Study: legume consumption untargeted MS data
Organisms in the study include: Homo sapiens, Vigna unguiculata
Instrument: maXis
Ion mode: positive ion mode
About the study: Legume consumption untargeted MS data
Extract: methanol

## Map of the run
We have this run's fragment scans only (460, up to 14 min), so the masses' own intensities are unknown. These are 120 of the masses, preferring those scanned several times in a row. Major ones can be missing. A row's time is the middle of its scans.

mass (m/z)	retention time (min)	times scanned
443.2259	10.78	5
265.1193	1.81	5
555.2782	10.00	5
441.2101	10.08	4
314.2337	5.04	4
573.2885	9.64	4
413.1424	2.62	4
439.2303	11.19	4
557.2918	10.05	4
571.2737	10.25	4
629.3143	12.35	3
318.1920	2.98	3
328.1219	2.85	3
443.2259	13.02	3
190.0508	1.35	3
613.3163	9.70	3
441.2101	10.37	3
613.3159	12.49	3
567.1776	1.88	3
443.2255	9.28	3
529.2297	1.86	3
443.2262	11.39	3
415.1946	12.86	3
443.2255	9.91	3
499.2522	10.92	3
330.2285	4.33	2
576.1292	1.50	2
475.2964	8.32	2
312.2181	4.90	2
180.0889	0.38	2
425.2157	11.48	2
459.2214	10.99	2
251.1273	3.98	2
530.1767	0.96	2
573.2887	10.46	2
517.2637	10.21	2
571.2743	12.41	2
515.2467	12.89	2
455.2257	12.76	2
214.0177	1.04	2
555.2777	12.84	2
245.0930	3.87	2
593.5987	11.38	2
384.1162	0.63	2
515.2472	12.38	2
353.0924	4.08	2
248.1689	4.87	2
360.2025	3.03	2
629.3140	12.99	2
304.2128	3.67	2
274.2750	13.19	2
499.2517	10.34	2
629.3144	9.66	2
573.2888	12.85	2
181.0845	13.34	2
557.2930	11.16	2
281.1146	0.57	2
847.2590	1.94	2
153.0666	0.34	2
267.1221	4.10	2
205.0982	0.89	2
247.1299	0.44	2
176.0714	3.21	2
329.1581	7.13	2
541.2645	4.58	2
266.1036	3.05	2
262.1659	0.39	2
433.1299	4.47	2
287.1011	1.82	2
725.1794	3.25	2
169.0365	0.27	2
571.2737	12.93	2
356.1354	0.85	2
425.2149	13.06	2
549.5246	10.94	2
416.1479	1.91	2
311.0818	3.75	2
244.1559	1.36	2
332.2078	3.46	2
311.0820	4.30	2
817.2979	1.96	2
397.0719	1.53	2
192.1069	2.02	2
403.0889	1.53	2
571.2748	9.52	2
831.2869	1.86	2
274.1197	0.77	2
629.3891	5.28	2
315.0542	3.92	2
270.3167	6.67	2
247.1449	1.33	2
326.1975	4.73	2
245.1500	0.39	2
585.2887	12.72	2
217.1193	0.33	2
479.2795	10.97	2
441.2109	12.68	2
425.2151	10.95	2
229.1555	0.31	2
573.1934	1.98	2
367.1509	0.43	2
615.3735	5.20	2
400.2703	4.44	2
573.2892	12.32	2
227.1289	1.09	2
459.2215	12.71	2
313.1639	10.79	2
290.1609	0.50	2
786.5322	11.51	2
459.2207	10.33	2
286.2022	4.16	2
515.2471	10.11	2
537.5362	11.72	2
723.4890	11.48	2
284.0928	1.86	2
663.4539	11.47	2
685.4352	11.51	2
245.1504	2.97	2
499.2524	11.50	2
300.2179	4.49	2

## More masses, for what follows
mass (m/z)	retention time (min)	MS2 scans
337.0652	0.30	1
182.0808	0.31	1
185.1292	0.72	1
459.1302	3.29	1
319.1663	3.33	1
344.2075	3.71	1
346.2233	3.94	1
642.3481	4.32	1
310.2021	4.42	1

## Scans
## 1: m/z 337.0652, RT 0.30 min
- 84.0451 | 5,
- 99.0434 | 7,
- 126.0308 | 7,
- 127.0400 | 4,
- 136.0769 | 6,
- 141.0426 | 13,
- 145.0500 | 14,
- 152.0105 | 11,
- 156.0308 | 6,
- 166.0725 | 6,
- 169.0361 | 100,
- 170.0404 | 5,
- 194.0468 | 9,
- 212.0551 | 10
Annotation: [2M+H]+ of C5H4N4O3, probably Uric acid, O=c1[nH]c(=O)c2[nH]c(O)nc2[nH]1. Another ion of the same compound would help confirm this. Confidence 0.70.

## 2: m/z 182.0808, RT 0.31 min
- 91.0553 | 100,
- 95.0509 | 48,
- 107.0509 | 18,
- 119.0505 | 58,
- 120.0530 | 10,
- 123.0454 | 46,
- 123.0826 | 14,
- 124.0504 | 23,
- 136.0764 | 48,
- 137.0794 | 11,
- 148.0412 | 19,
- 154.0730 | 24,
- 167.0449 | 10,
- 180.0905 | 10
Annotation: [M+H]+ of C9H11NO3, probably Tyrosine, NC(Cc1ccc(O)cc1)C(=O)O. Confidence 0.82. Likely class: Carboxylic acids and derivatives. This scan alone may not settle the call.
Ranked candidates for C9H11NO3 [M+H]+: Tyrosine, NC(Cc1ccc(O)cc1)C(=O)O: 82%; other: 18%

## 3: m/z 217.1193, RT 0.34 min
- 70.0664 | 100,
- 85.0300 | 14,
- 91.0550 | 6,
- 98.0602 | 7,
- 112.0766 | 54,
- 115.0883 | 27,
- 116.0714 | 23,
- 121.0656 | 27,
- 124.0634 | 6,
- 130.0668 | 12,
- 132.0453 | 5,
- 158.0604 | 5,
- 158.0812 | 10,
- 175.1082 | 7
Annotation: Assigned product ions: 121.0656 C8H9O+, 112.0766 C6H10NO+, 70.0664 C4H8N+. Level 3: C9H16N2O4 | [M+H]+ | 2,5-Bis(acetylamino)pentanoic acid or isomer | CC(=O)NCCCC(NC(C)=O)C(=O)O. Compound class: Carboxylic acids and derivatives.

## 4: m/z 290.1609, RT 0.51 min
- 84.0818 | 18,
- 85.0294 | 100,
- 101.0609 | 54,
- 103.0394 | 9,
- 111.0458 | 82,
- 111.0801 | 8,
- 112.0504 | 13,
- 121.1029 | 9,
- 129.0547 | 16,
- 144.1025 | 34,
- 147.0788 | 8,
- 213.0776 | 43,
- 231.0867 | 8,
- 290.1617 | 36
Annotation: Fragments: 213.0776 C10H13O5+, 144.1025 C7H14NO2+, 101.0609 C5H9O2+, 85.0294 C4H5O2+. CAR 6:1;O2, C13H23NO6, [M+H]+; acylcarnitine by its class-specific fragments.

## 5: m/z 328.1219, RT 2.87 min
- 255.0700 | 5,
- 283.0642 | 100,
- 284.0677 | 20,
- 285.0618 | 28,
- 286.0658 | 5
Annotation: Peaks explained: 283.0642 C16H12ClN2O+, 255.0700 C15H12ClN2+. C18H18ClN3O, seen as [M+H]+; assigned to desethylamodiaquine, CCNCc1cc(Nc2ccnc3cc(Cl)ccc23)ccc1O. Confidence 0.93. Likely class: Quinolines and derivatives.
Ranked candidates for C18H18ClN3O [M+H]+: desethylamodiaquine, CCNCc1cc(Nc2ccnc3cc(Cl)ccc23)ccc1O: 93%; CN(C)Cc1cc(Nc2ccnc3cc(Cl)ccc23)ccc1O: 4%; other: 3%

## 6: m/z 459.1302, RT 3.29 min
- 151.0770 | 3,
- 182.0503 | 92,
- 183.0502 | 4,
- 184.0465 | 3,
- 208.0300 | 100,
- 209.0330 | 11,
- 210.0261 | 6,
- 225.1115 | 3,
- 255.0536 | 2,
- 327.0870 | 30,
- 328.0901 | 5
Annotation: Fragments: 208.0300 C7H6N5OS+, 182.0503 C6H8N5S+. [M+H]+ of C16H22N6O8S, probably CSc1nc(NC(=O)NC(C(=O)O)C(C)O)c2ncn(C3OC(CO)C(O)C3O)c2n1. Confidence 0.74. Likely class: Purine nucleosides.
Ranked candidates for C16H22N6O8S [M+H]+: CSc1nc(NC(=O)NC(C(=O)O)C(C)O)c2ncn(C3OC(CO)C(O)C3O)c2n1: 74%; other: 26%

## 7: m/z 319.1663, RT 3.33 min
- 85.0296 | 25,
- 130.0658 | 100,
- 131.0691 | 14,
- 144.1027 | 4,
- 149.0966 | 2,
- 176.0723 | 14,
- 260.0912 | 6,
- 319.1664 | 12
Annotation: Fragments: 130.0658 C9H8N+, 85.0296 C4H5O2+. Tentatively C[N+](C)(C)CC(CC(=O)[O-])OC(=O)Cc1c[nH]c2ccccc12 (C17H22N2O4, [M+H]+). Confidence 0.64. Likely class: Indoles and derivatives.
Ranked candidates for C17H22N2O4 [M+H]+: C[N+](C)(C)CC(CC(=O)[O-])OC(=O)Cc1c[nH]c2ccccc12: 64%; other: 36%

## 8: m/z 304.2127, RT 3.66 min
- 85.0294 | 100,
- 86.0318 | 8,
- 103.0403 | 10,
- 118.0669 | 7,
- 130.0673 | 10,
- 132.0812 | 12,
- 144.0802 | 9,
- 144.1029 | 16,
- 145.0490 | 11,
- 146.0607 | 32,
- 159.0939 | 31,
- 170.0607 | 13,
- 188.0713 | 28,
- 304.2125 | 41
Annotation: Fragment formulas: 146.0607 C9H8NO+, 144.1029 C7H14NO2+, 85.0294 C4H5O2+. Lipid: CAR 8:0;O (C15H29NO5, [M+H]+). The places of the oxygens and of any double bond are not determined.

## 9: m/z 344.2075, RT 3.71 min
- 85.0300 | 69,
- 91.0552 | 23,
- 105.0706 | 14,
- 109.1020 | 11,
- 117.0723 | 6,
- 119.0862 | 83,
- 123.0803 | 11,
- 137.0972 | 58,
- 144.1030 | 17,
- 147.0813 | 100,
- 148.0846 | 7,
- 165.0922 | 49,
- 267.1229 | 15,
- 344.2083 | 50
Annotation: Assigned product ions: 165.0922 C10H13O2+, 147.0813 C10H11O+, 144.1030 C7H14NO2+, 137.0972 C9H13O+, 119.0862 C9H11+, 91.0552 C7H7+. Lipid: CAR 10:2;O2 (C17H29NO6, [M+H]+). The places of the oxygens and of any double bond are not determined.

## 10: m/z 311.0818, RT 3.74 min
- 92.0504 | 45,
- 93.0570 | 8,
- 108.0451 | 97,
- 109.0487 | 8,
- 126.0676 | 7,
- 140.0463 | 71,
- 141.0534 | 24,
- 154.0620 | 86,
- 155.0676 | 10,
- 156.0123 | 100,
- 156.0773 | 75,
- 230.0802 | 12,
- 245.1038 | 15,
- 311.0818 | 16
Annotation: Assigned product ions: 156.0773 C6H10N3O2+, 156.0123 C6H6NO2S+, 154.0620 C6H8N3O2+, 108.0451 C6H6NO+. [M+H]+ of C12H14N4O4S: Sulfadimethoxine, COc1cc(NS(=O)(=O)c2ccc(N)cc2)nc(OC)n1, or an isomer much like it. Confidence 0.95. Likely class: Benzene and substituted derivatives.
Ranked candidates for C12H14N4O4S [M+H]+: Sulfadimethoxine, COc1cc(NS(=O)(=O)c2ccc(N)cc2)nc(OC)n1: 38%; sulphamoprine, COc1cc(OC)nc(NS(=O)(=O)c2ccc(N)cc2)n1: 9%; Sulfadoxine, COc1ncnc(NS(=O)(=O)c2ccc(N)cc2)c1OC: 5%; other: 48%

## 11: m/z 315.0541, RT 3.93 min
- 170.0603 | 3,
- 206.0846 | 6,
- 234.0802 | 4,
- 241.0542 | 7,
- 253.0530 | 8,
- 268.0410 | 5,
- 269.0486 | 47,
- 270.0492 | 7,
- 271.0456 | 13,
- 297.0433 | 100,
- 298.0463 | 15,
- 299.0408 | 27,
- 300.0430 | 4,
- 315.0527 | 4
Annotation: Assigned product ions: 297.0433 C16H10ClN2O2+, 269.0486 C15H10ClN2O+, 253.0530 C15H10ClN2+. [M+H]+ of C16H11ClN2O3, probably 5-[(7-chloroquinolin-4-yl)amino]-2-hydroxybenzoic acid, O=C(O)c1cc(Nc2ccnc3cc(Cl)ccc23)ccc1O. Confidence 0.72. Likely class: Quinolines and derivatives.
Ranked candidates for C16H11ClN2O3 [M+H]+: 5-[(7-chloroquinolin-4-yl)amino]-2-hydroxybenzoic acid, O=C(O)c1cc(Nc2ccnc3cc(Cl)ccc23)ccc1O: 72%; other: 28%

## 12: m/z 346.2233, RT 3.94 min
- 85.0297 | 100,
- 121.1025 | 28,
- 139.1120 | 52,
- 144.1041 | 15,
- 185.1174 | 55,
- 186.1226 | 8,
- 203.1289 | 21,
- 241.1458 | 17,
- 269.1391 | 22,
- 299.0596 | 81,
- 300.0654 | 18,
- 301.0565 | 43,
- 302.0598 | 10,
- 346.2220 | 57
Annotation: Peaks explained: 185.1174 C10H17O3+, 139.1120 C9H15O+, 85.0297 C4H5O2+. [M+H]+ of CAR 10:1;O2, C17H31NO6 (rule-based lipid annotation). The places of the oxygens and of any double bond are not determined.

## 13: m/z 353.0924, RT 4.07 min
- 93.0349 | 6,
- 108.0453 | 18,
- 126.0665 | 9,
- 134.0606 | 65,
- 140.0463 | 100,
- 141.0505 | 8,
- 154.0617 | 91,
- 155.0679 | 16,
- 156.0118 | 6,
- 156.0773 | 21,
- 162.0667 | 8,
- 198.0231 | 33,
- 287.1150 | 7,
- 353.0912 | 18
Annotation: Tentative: N4-Acetylsulfadimethoxine (C14H16N4O5S, [M+H]+), COc1cc(OC)nc(NS(=O)(=O)c2ccc(NC(C)=O)cc2)n1, or a close isomer. (Benzene and substituted derivatives)

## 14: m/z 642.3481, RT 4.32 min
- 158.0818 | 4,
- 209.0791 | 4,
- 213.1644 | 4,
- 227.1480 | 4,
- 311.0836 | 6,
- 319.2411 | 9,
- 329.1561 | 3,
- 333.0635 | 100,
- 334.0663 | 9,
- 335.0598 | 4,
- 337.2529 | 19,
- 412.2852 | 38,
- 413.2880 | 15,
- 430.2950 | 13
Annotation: Assigned ions: 412.2852 C26H38NO3+, 337.2529 C24H33O+, 333.0635 C16H13O8+, 213.1644 C16H21+. [M+H]+ of C32H51NO12; a weak lead is CC(CCC(=O)NCC(=O)O)C1CCC2C3C(O)CC4CC(OC5OC(C(=O)O)C(O)C(O)C5O)CCC4(C)C3CC(O)C12C or something close to it. Confidence 0.52. Likely class: Steroids and steroid derivatives.
Ranked candidates for C32H51NO12 [M+H]+: CC(CCC(=O)NCC(=O)O)C1CCC2C3C(O)CC4CC(OC5OC(C(=O)O)C(O)C(O)C5O)CCC4(C)C3CC(O)C12C: 43%; CC(CCC(=O)NCC(=O)O)C1CCC2C3CCC4CC(OC5OC(C(=O)O)C(O)C(O)C5O)CC(O)C4(C)C3CC(O)C12C: 9%; other: 48%

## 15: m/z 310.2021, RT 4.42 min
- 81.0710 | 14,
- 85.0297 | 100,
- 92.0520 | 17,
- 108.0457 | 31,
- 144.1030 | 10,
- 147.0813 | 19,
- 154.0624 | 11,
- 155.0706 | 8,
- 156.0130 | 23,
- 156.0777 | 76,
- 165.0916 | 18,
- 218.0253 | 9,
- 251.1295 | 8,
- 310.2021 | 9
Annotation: Fragments: 108.0457 C6H6NO+, 85.0297 C4H5O2+. CAR 10:3, C17H27NO4, [M+H]+; acylcarnitine by its class-specific fragments.

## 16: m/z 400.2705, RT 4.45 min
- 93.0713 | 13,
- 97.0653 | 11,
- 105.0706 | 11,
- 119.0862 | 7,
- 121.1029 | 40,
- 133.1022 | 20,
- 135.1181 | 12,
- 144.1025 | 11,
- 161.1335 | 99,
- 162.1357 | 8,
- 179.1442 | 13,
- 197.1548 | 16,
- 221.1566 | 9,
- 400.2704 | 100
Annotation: A weak lead: CAR 14:2;O2, C21H37NO6, [M+H]+. Confidence 0.58.

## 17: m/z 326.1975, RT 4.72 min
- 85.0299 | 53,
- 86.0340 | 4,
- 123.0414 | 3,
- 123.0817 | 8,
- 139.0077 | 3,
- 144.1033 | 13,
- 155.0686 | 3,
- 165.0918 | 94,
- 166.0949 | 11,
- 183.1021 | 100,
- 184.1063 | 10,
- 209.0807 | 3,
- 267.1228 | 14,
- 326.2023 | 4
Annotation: Peaks explained: 183.1021 C10H15O3+, 165.0918 C10H13O2+, 85.0299 C4H5O2+. [M+H]+ of CAR 10:3;O, C17H27NO5 (rule-based lipid annotation).

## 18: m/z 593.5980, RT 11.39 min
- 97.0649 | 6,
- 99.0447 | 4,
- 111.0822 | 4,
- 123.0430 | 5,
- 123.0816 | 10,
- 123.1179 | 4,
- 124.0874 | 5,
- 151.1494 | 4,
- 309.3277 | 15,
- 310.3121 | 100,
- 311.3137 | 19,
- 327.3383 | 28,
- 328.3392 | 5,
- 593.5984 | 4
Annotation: [M+H]+ of C38H76N2O2; probably CCCCCCCCCCCCCCCCCC(=O)NCCNC(=O)CCCCCCCCCCCCCCCCC or a near isomer. Confidence 0.71. Likely class: Fatty Acyls.

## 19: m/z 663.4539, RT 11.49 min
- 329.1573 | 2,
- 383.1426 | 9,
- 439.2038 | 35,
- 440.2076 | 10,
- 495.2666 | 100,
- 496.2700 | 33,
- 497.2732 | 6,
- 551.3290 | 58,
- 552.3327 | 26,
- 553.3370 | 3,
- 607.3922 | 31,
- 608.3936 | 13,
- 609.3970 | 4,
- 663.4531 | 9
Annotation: Peaks explained: 551.3290 C34H48O4P+, 495.2666 C30H40O4P+. [M+H]+ of Tris(2,4-di-tert-butylphenyl)phosphate (C42H63O4P); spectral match. CC(C)(C)c1ccc(OP(=O)(Oc2ccc(C(C)(C)C)cc2C(C)(C)C)Oc2ccc(C(C)(C)C)cc2C(C)(C)C)c(C(C)(C)C)c1 A positional isomer or stereoisomer could give the same spectrum. (Organic acids and derivatives / Organic phosphoric acids and derivatives)

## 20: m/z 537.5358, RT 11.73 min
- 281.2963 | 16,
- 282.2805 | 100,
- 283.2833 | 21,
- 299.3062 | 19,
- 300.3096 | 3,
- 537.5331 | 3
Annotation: Assigned product ions: 299.3062 C18H39N2O+, 282.2805 C18H36NO+, 281.2963 C18H37N2+. [M+H]+ of C34H68N2O2; a weak lead is N-[2-(hexadecanoylamino)ethyl]hexadecanamide, CCCCCCCCCCCCCCCC(=O)NCCNC(=O)CCCCCCCCCCCCCCC or something close to it. Confidence 0.68. Likely class: Fatty Acyls.

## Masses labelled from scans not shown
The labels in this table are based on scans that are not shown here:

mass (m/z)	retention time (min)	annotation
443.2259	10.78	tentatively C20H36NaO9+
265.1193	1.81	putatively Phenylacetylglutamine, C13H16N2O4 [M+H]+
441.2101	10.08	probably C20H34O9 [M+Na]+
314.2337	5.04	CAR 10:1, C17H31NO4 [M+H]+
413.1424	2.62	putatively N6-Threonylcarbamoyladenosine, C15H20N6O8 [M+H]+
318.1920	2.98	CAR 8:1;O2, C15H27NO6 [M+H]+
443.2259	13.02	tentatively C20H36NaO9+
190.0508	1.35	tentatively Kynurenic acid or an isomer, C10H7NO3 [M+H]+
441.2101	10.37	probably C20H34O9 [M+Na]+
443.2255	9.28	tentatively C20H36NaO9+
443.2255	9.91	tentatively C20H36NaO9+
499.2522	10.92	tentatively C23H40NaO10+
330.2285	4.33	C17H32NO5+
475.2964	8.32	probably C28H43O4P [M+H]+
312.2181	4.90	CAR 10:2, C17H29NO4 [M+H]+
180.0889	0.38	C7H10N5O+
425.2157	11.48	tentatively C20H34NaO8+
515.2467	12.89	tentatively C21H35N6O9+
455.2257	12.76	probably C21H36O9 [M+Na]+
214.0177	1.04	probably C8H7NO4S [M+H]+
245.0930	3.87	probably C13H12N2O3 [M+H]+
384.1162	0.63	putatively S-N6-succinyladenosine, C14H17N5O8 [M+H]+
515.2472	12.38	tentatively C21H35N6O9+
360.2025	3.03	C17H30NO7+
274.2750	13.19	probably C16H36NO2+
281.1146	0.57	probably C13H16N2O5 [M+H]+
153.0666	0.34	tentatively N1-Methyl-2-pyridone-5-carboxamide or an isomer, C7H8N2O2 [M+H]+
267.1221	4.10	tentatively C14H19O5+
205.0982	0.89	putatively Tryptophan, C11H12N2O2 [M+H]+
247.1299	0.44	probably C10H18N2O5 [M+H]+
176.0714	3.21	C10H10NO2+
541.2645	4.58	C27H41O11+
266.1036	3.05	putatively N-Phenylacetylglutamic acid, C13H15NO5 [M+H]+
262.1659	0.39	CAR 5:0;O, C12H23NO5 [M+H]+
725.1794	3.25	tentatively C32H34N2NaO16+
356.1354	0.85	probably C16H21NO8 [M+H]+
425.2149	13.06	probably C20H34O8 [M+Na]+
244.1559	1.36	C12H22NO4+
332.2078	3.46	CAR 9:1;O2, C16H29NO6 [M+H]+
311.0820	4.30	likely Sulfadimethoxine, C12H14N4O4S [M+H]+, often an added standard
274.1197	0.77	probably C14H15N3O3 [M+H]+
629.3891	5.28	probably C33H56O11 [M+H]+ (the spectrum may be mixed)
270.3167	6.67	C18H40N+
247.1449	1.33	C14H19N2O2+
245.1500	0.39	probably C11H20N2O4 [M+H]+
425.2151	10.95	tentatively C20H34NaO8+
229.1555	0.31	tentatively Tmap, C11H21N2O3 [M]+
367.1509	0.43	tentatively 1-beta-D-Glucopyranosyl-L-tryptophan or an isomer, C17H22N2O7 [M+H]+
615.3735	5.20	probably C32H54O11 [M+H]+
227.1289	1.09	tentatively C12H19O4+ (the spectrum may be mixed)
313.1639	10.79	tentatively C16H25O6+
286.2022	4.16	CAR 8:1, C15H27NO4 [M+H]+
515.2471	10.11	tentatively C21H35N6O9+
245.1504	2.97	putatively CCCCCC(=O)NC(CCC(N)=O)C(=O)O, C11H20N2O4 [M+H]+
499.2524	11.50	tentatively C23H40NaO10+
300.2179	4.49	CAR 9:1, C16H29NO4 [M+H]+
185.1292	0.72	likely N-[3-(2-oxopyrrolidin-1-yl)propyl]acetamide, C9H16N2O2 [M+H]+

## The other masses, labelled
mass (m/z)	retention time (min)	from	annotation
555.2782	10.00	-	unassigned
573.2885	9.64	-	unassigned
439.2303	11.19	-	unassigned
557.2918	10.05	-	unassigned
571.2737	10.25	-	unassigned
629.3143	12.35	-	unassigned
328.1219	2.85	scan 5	desethylamodiaquine, C18H18ClN3O [M+H]+
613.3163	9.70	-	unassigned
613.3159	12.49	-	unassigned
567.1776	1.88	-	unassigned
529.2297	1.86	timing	probably [2M+H]+ of the molecule that gives 265.1193 (putatively Phenylacetylglutamine)
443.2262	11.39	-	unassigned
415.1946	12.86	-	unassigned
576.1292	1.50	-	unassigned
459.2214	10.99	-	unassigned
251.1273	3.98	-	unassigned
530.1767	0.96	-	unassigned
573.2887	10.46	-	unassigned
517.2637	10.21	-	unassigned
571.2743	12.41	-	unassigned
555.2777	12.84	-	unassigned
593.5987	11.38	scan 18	likely CCCCCCCCCCCCCCCCCC(=O)NCCNC(=O)CCCCCCCCCCCCCCCCC or an isomer, C38H76N2O2 [M+H]+, usually a lab contaminant
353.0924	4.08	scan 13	tentatively N4-Acetylsulfadimethoxine or an isomer, C14H16N4O5S [M+H]+
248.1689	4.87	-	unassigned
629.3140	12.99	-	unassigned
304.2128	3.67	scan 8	CAR 8:0;O, C15H29NO5 [M+H]+
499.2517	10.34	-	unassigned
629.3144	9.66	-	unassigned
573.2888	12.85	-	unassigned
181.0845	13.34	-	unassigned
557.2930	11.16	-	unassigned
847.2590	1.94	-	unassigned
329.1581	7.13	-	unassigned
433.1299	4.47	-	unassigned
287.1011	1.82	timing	probably [M+Na]+ of the molecule that gives 265.1193 (putatively Phenylacetylglutamine)
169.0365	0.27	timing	probably [M+H]+ of the molecule that gives 337.0652 (likely Uric acid)
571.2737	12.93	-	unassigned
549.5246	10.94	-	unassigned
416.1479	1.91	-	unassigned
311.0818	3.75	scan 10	Sulfadimethoxine or an isomer, C12H14N4O4S [M+H]+, often an added standard
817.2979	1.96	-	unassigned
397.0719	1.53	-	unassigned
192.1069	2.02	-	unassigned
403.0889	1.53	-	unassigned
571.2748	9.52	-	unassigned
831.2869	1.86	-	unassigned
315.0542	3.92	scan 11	likely 5-[(7-chloroquinolin-4-yl)amino]-2-hydroxybenzoic acid, C16H11ClN2O3 [M+H]+
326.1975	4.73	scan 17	CAR 10:3;O, C17H27NO5 [M+H]+
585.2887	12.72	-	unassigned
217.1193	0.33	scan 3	tentatively 2,5-Bis(acetylamino)pentanoic acid or an isomer, C9H16N2O4 [M+H]+
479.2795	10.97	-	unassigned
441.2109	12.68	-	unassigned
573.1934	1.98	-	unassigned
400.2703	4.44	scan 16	tentatively CAR 14:2;O2, C21H37NO6 [M+H]+
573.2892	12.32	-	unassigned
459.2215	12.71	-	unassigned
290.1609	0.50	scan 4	CAR 6:1;O2, C13H23NO6 [M+H]+
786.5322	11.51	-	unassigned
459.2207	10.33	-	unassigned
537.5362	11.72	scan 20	tentatively N-[2-(hexadecanoylamino)ethyl]hexadecanamide or an isomer, C34H68N2O2 [M+H]+, usually a lab contaminant
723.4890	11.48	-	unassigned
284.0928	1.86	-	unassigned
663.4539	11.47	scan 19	putatively Tris(2,4-di-tert-butylphenyl)phosphate, C42H63O4P [M+H]+, usually a lab contaminant
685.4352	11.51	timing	probably [M+Na]+ of the molecule that gives 663.4539 (putatively Tris(2,4-di-tert-butylphenyl)phosphate), usually a lab contaminant
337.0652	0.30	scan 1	likely Uric acid, C5H4N4O3 [2M+H]+
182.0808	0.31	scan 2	likely Tyrosine, C9H11NO3 [M+H]+
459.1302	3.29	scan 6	likely CSc1nc(NC(=O)NC(C(=O)O)C(C)O)c2ncn(C3OC(CO)C(O)C3O)c2n1, C16H22N6O8S [M+H]+
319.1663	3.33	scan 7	tentatively C[N+](C)(C)CC(CC(=O)[O-])OC(=O)Cc1c[nH]c2ccccc12, C17H22N2O4 [M+H]+
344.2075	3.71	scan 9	CAR 10:2;O2, C17H29NO6 [M+H]+
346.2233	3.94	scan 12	CAR 10:1;O2, C17H31NO6 [M+H]+
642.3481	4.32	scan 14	tentatively CC(CCC(=O)NCC(=O)O)C1CCC2C3C(O)CC4CC(OC5OC(C(=O)O)C(O)C(O)C5O)CCC4(C)C3CC(O)C12C or an isomer, C32H51NO12 [M+H]+
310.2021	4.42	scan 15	CAR 10:3, C17H27NO4 [M+H]+

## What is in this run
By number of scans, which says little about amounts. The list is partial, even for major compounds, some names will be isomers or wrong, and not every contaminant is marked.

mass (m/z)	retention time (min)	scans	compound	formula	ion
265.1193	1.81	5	putatively Phenylacetylglutamine	C13H16N2O4	[M+H]+
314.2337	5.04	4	CAR 10:1	C17H31NO4	[M+H]+
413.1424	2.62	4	putatively N6-Threonylcarbamoyladenosine	C15H20N6O8	[M+H]+
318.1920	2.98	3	CAR 8:1;O2	C15H27NO6	[M+H]+
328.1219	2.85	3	desethylamodiaquine	C18H18ClN3O	[M+H]+
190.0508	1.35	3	tentatively Kynurenic acid or an isomer	C10H7NO3	[M+H]+
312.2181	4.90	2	CAR 10:2	C17H29NO4	[M+H]+
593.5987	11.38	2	likely CCCCCCCCCCCCCCCCCC(=O)NCCNC(=O)CCCCCCCCCCCCCCCCC or an isomer, usually a lab contaminant	C38H76N2O2	[M+H]+
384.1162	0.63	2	putatively S-N6-succinyladenosine	C14H17N5O8	[M+H]+
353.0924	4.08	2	tentatively N4-Acetylsulfadimethoxine or an isomer	C14H16N4O5S	[M+H]+
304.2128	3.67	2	CAR 8:0;O	C15H29NO5	[M+H]+
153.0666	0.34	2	tentatively N1-Methyl-2-pyridone-5-carboxamide or an isomer	C7H8N2O2	[M+H]+
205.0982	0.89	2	putatively Tryptophan	C11H12N2O2	[M+H]+
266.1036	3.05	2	putatively N-Phenylacetylglutamic acid	C13H15NO5	[M+H]+
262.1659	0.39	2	CAR 5:0;O	C12H23NO5	[M+H]+
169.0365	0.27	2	likely Uric acid	C5H4N4O3	probably [M+H]+
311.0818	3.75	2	Sulfadimethoxine or an isomer, often an added standard	C12H14N4O4S	[M+H]+
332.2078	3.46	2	CAR 9:1;O2	C16H29NO6	[M+H]+
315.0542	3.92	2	likely 5-[(7-chloroquinolin-4-yl)amino]-2-hydroxybenzoic acid	C16H11ClN2O3	[M+H]+
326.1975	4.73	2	CAR 10:3;O	C17H27NO5	[M+H]+
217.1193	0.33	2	tentatively 2,5-Bis(acetylamino)pentanoic acid or an isomer	C9H16N2O4	[M+H]+
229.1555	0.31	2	tentatively Tmap	C11H21N2O3	[M]+
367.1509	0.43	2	tentatively 1-beta-D-Glucopyranosyl-L-tryptophan or an isomer	C17H22N2O7	[M+H]+
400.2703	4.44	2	tentatively CAR 14:2;O2	C21H37NO6	[M+H]+
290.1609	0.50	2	CAR 6:1;O2	C13H23NO6	[M+H]+
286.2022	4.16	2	CAR 8:1	C15H27NO4	[M+H]+
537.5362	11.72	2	tentatively N-[2-(hexadecanoylamino)ethyl]hexadecanamide or an isomer, usually a lab contaminant	C34H68N2O2	[M+H]+
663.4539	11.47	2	putatively Tris(2,4-di-tert-butylphenyl)phosphate, usually a lab contaminant	C42H63O4P	[M+H]+
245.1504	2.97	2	putatively CCCCCC(=O)NC(CCC(N)=O)C(=O)O	C11H20N2O4	[M+H]+
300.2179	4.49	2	CAR 9:1	C16H29NO4	[M+H]+
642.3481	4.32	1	tentatively CC(CCC(=O)NCC(=O)O)C1CCC2C3C(O)CC4CC(OC5OC(C(=O)O)C(O)C(O)C5O)CCC4(C)C3CC(O)C12C or an isomer	C32H51NO12	[M+H]+
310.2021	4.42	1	CAR 10:3	C17H27NO4	[M+H]+
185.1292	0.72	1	likely N-[3-(2-oxopyrrolidin-1-yl)propyl]acetamide	C9H16N2O2	[M+H]+
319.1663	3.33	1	tentatively C[N+](C)(C)CC(CC(=O)[O-])OC(=O)Cc1c[nH]c2ccccc12	C17H22N2O4	[M+H]+
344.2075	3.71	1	CAR 10:2;O2	C17H29NO6	[M+H]+
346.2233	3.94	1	CAR 10:1;O2	C17H31NO6	[M+H]+
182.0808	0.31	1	likely Tyrosine	C9H11NO3	[M+H]+
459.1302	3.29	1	likely CSc1nc(NC(=O)NC(C(=O)O)C(C)O)c2ncn(C3OC(CO)C(O)C3O)c2n1	C16H22N6O8S	[M+H]+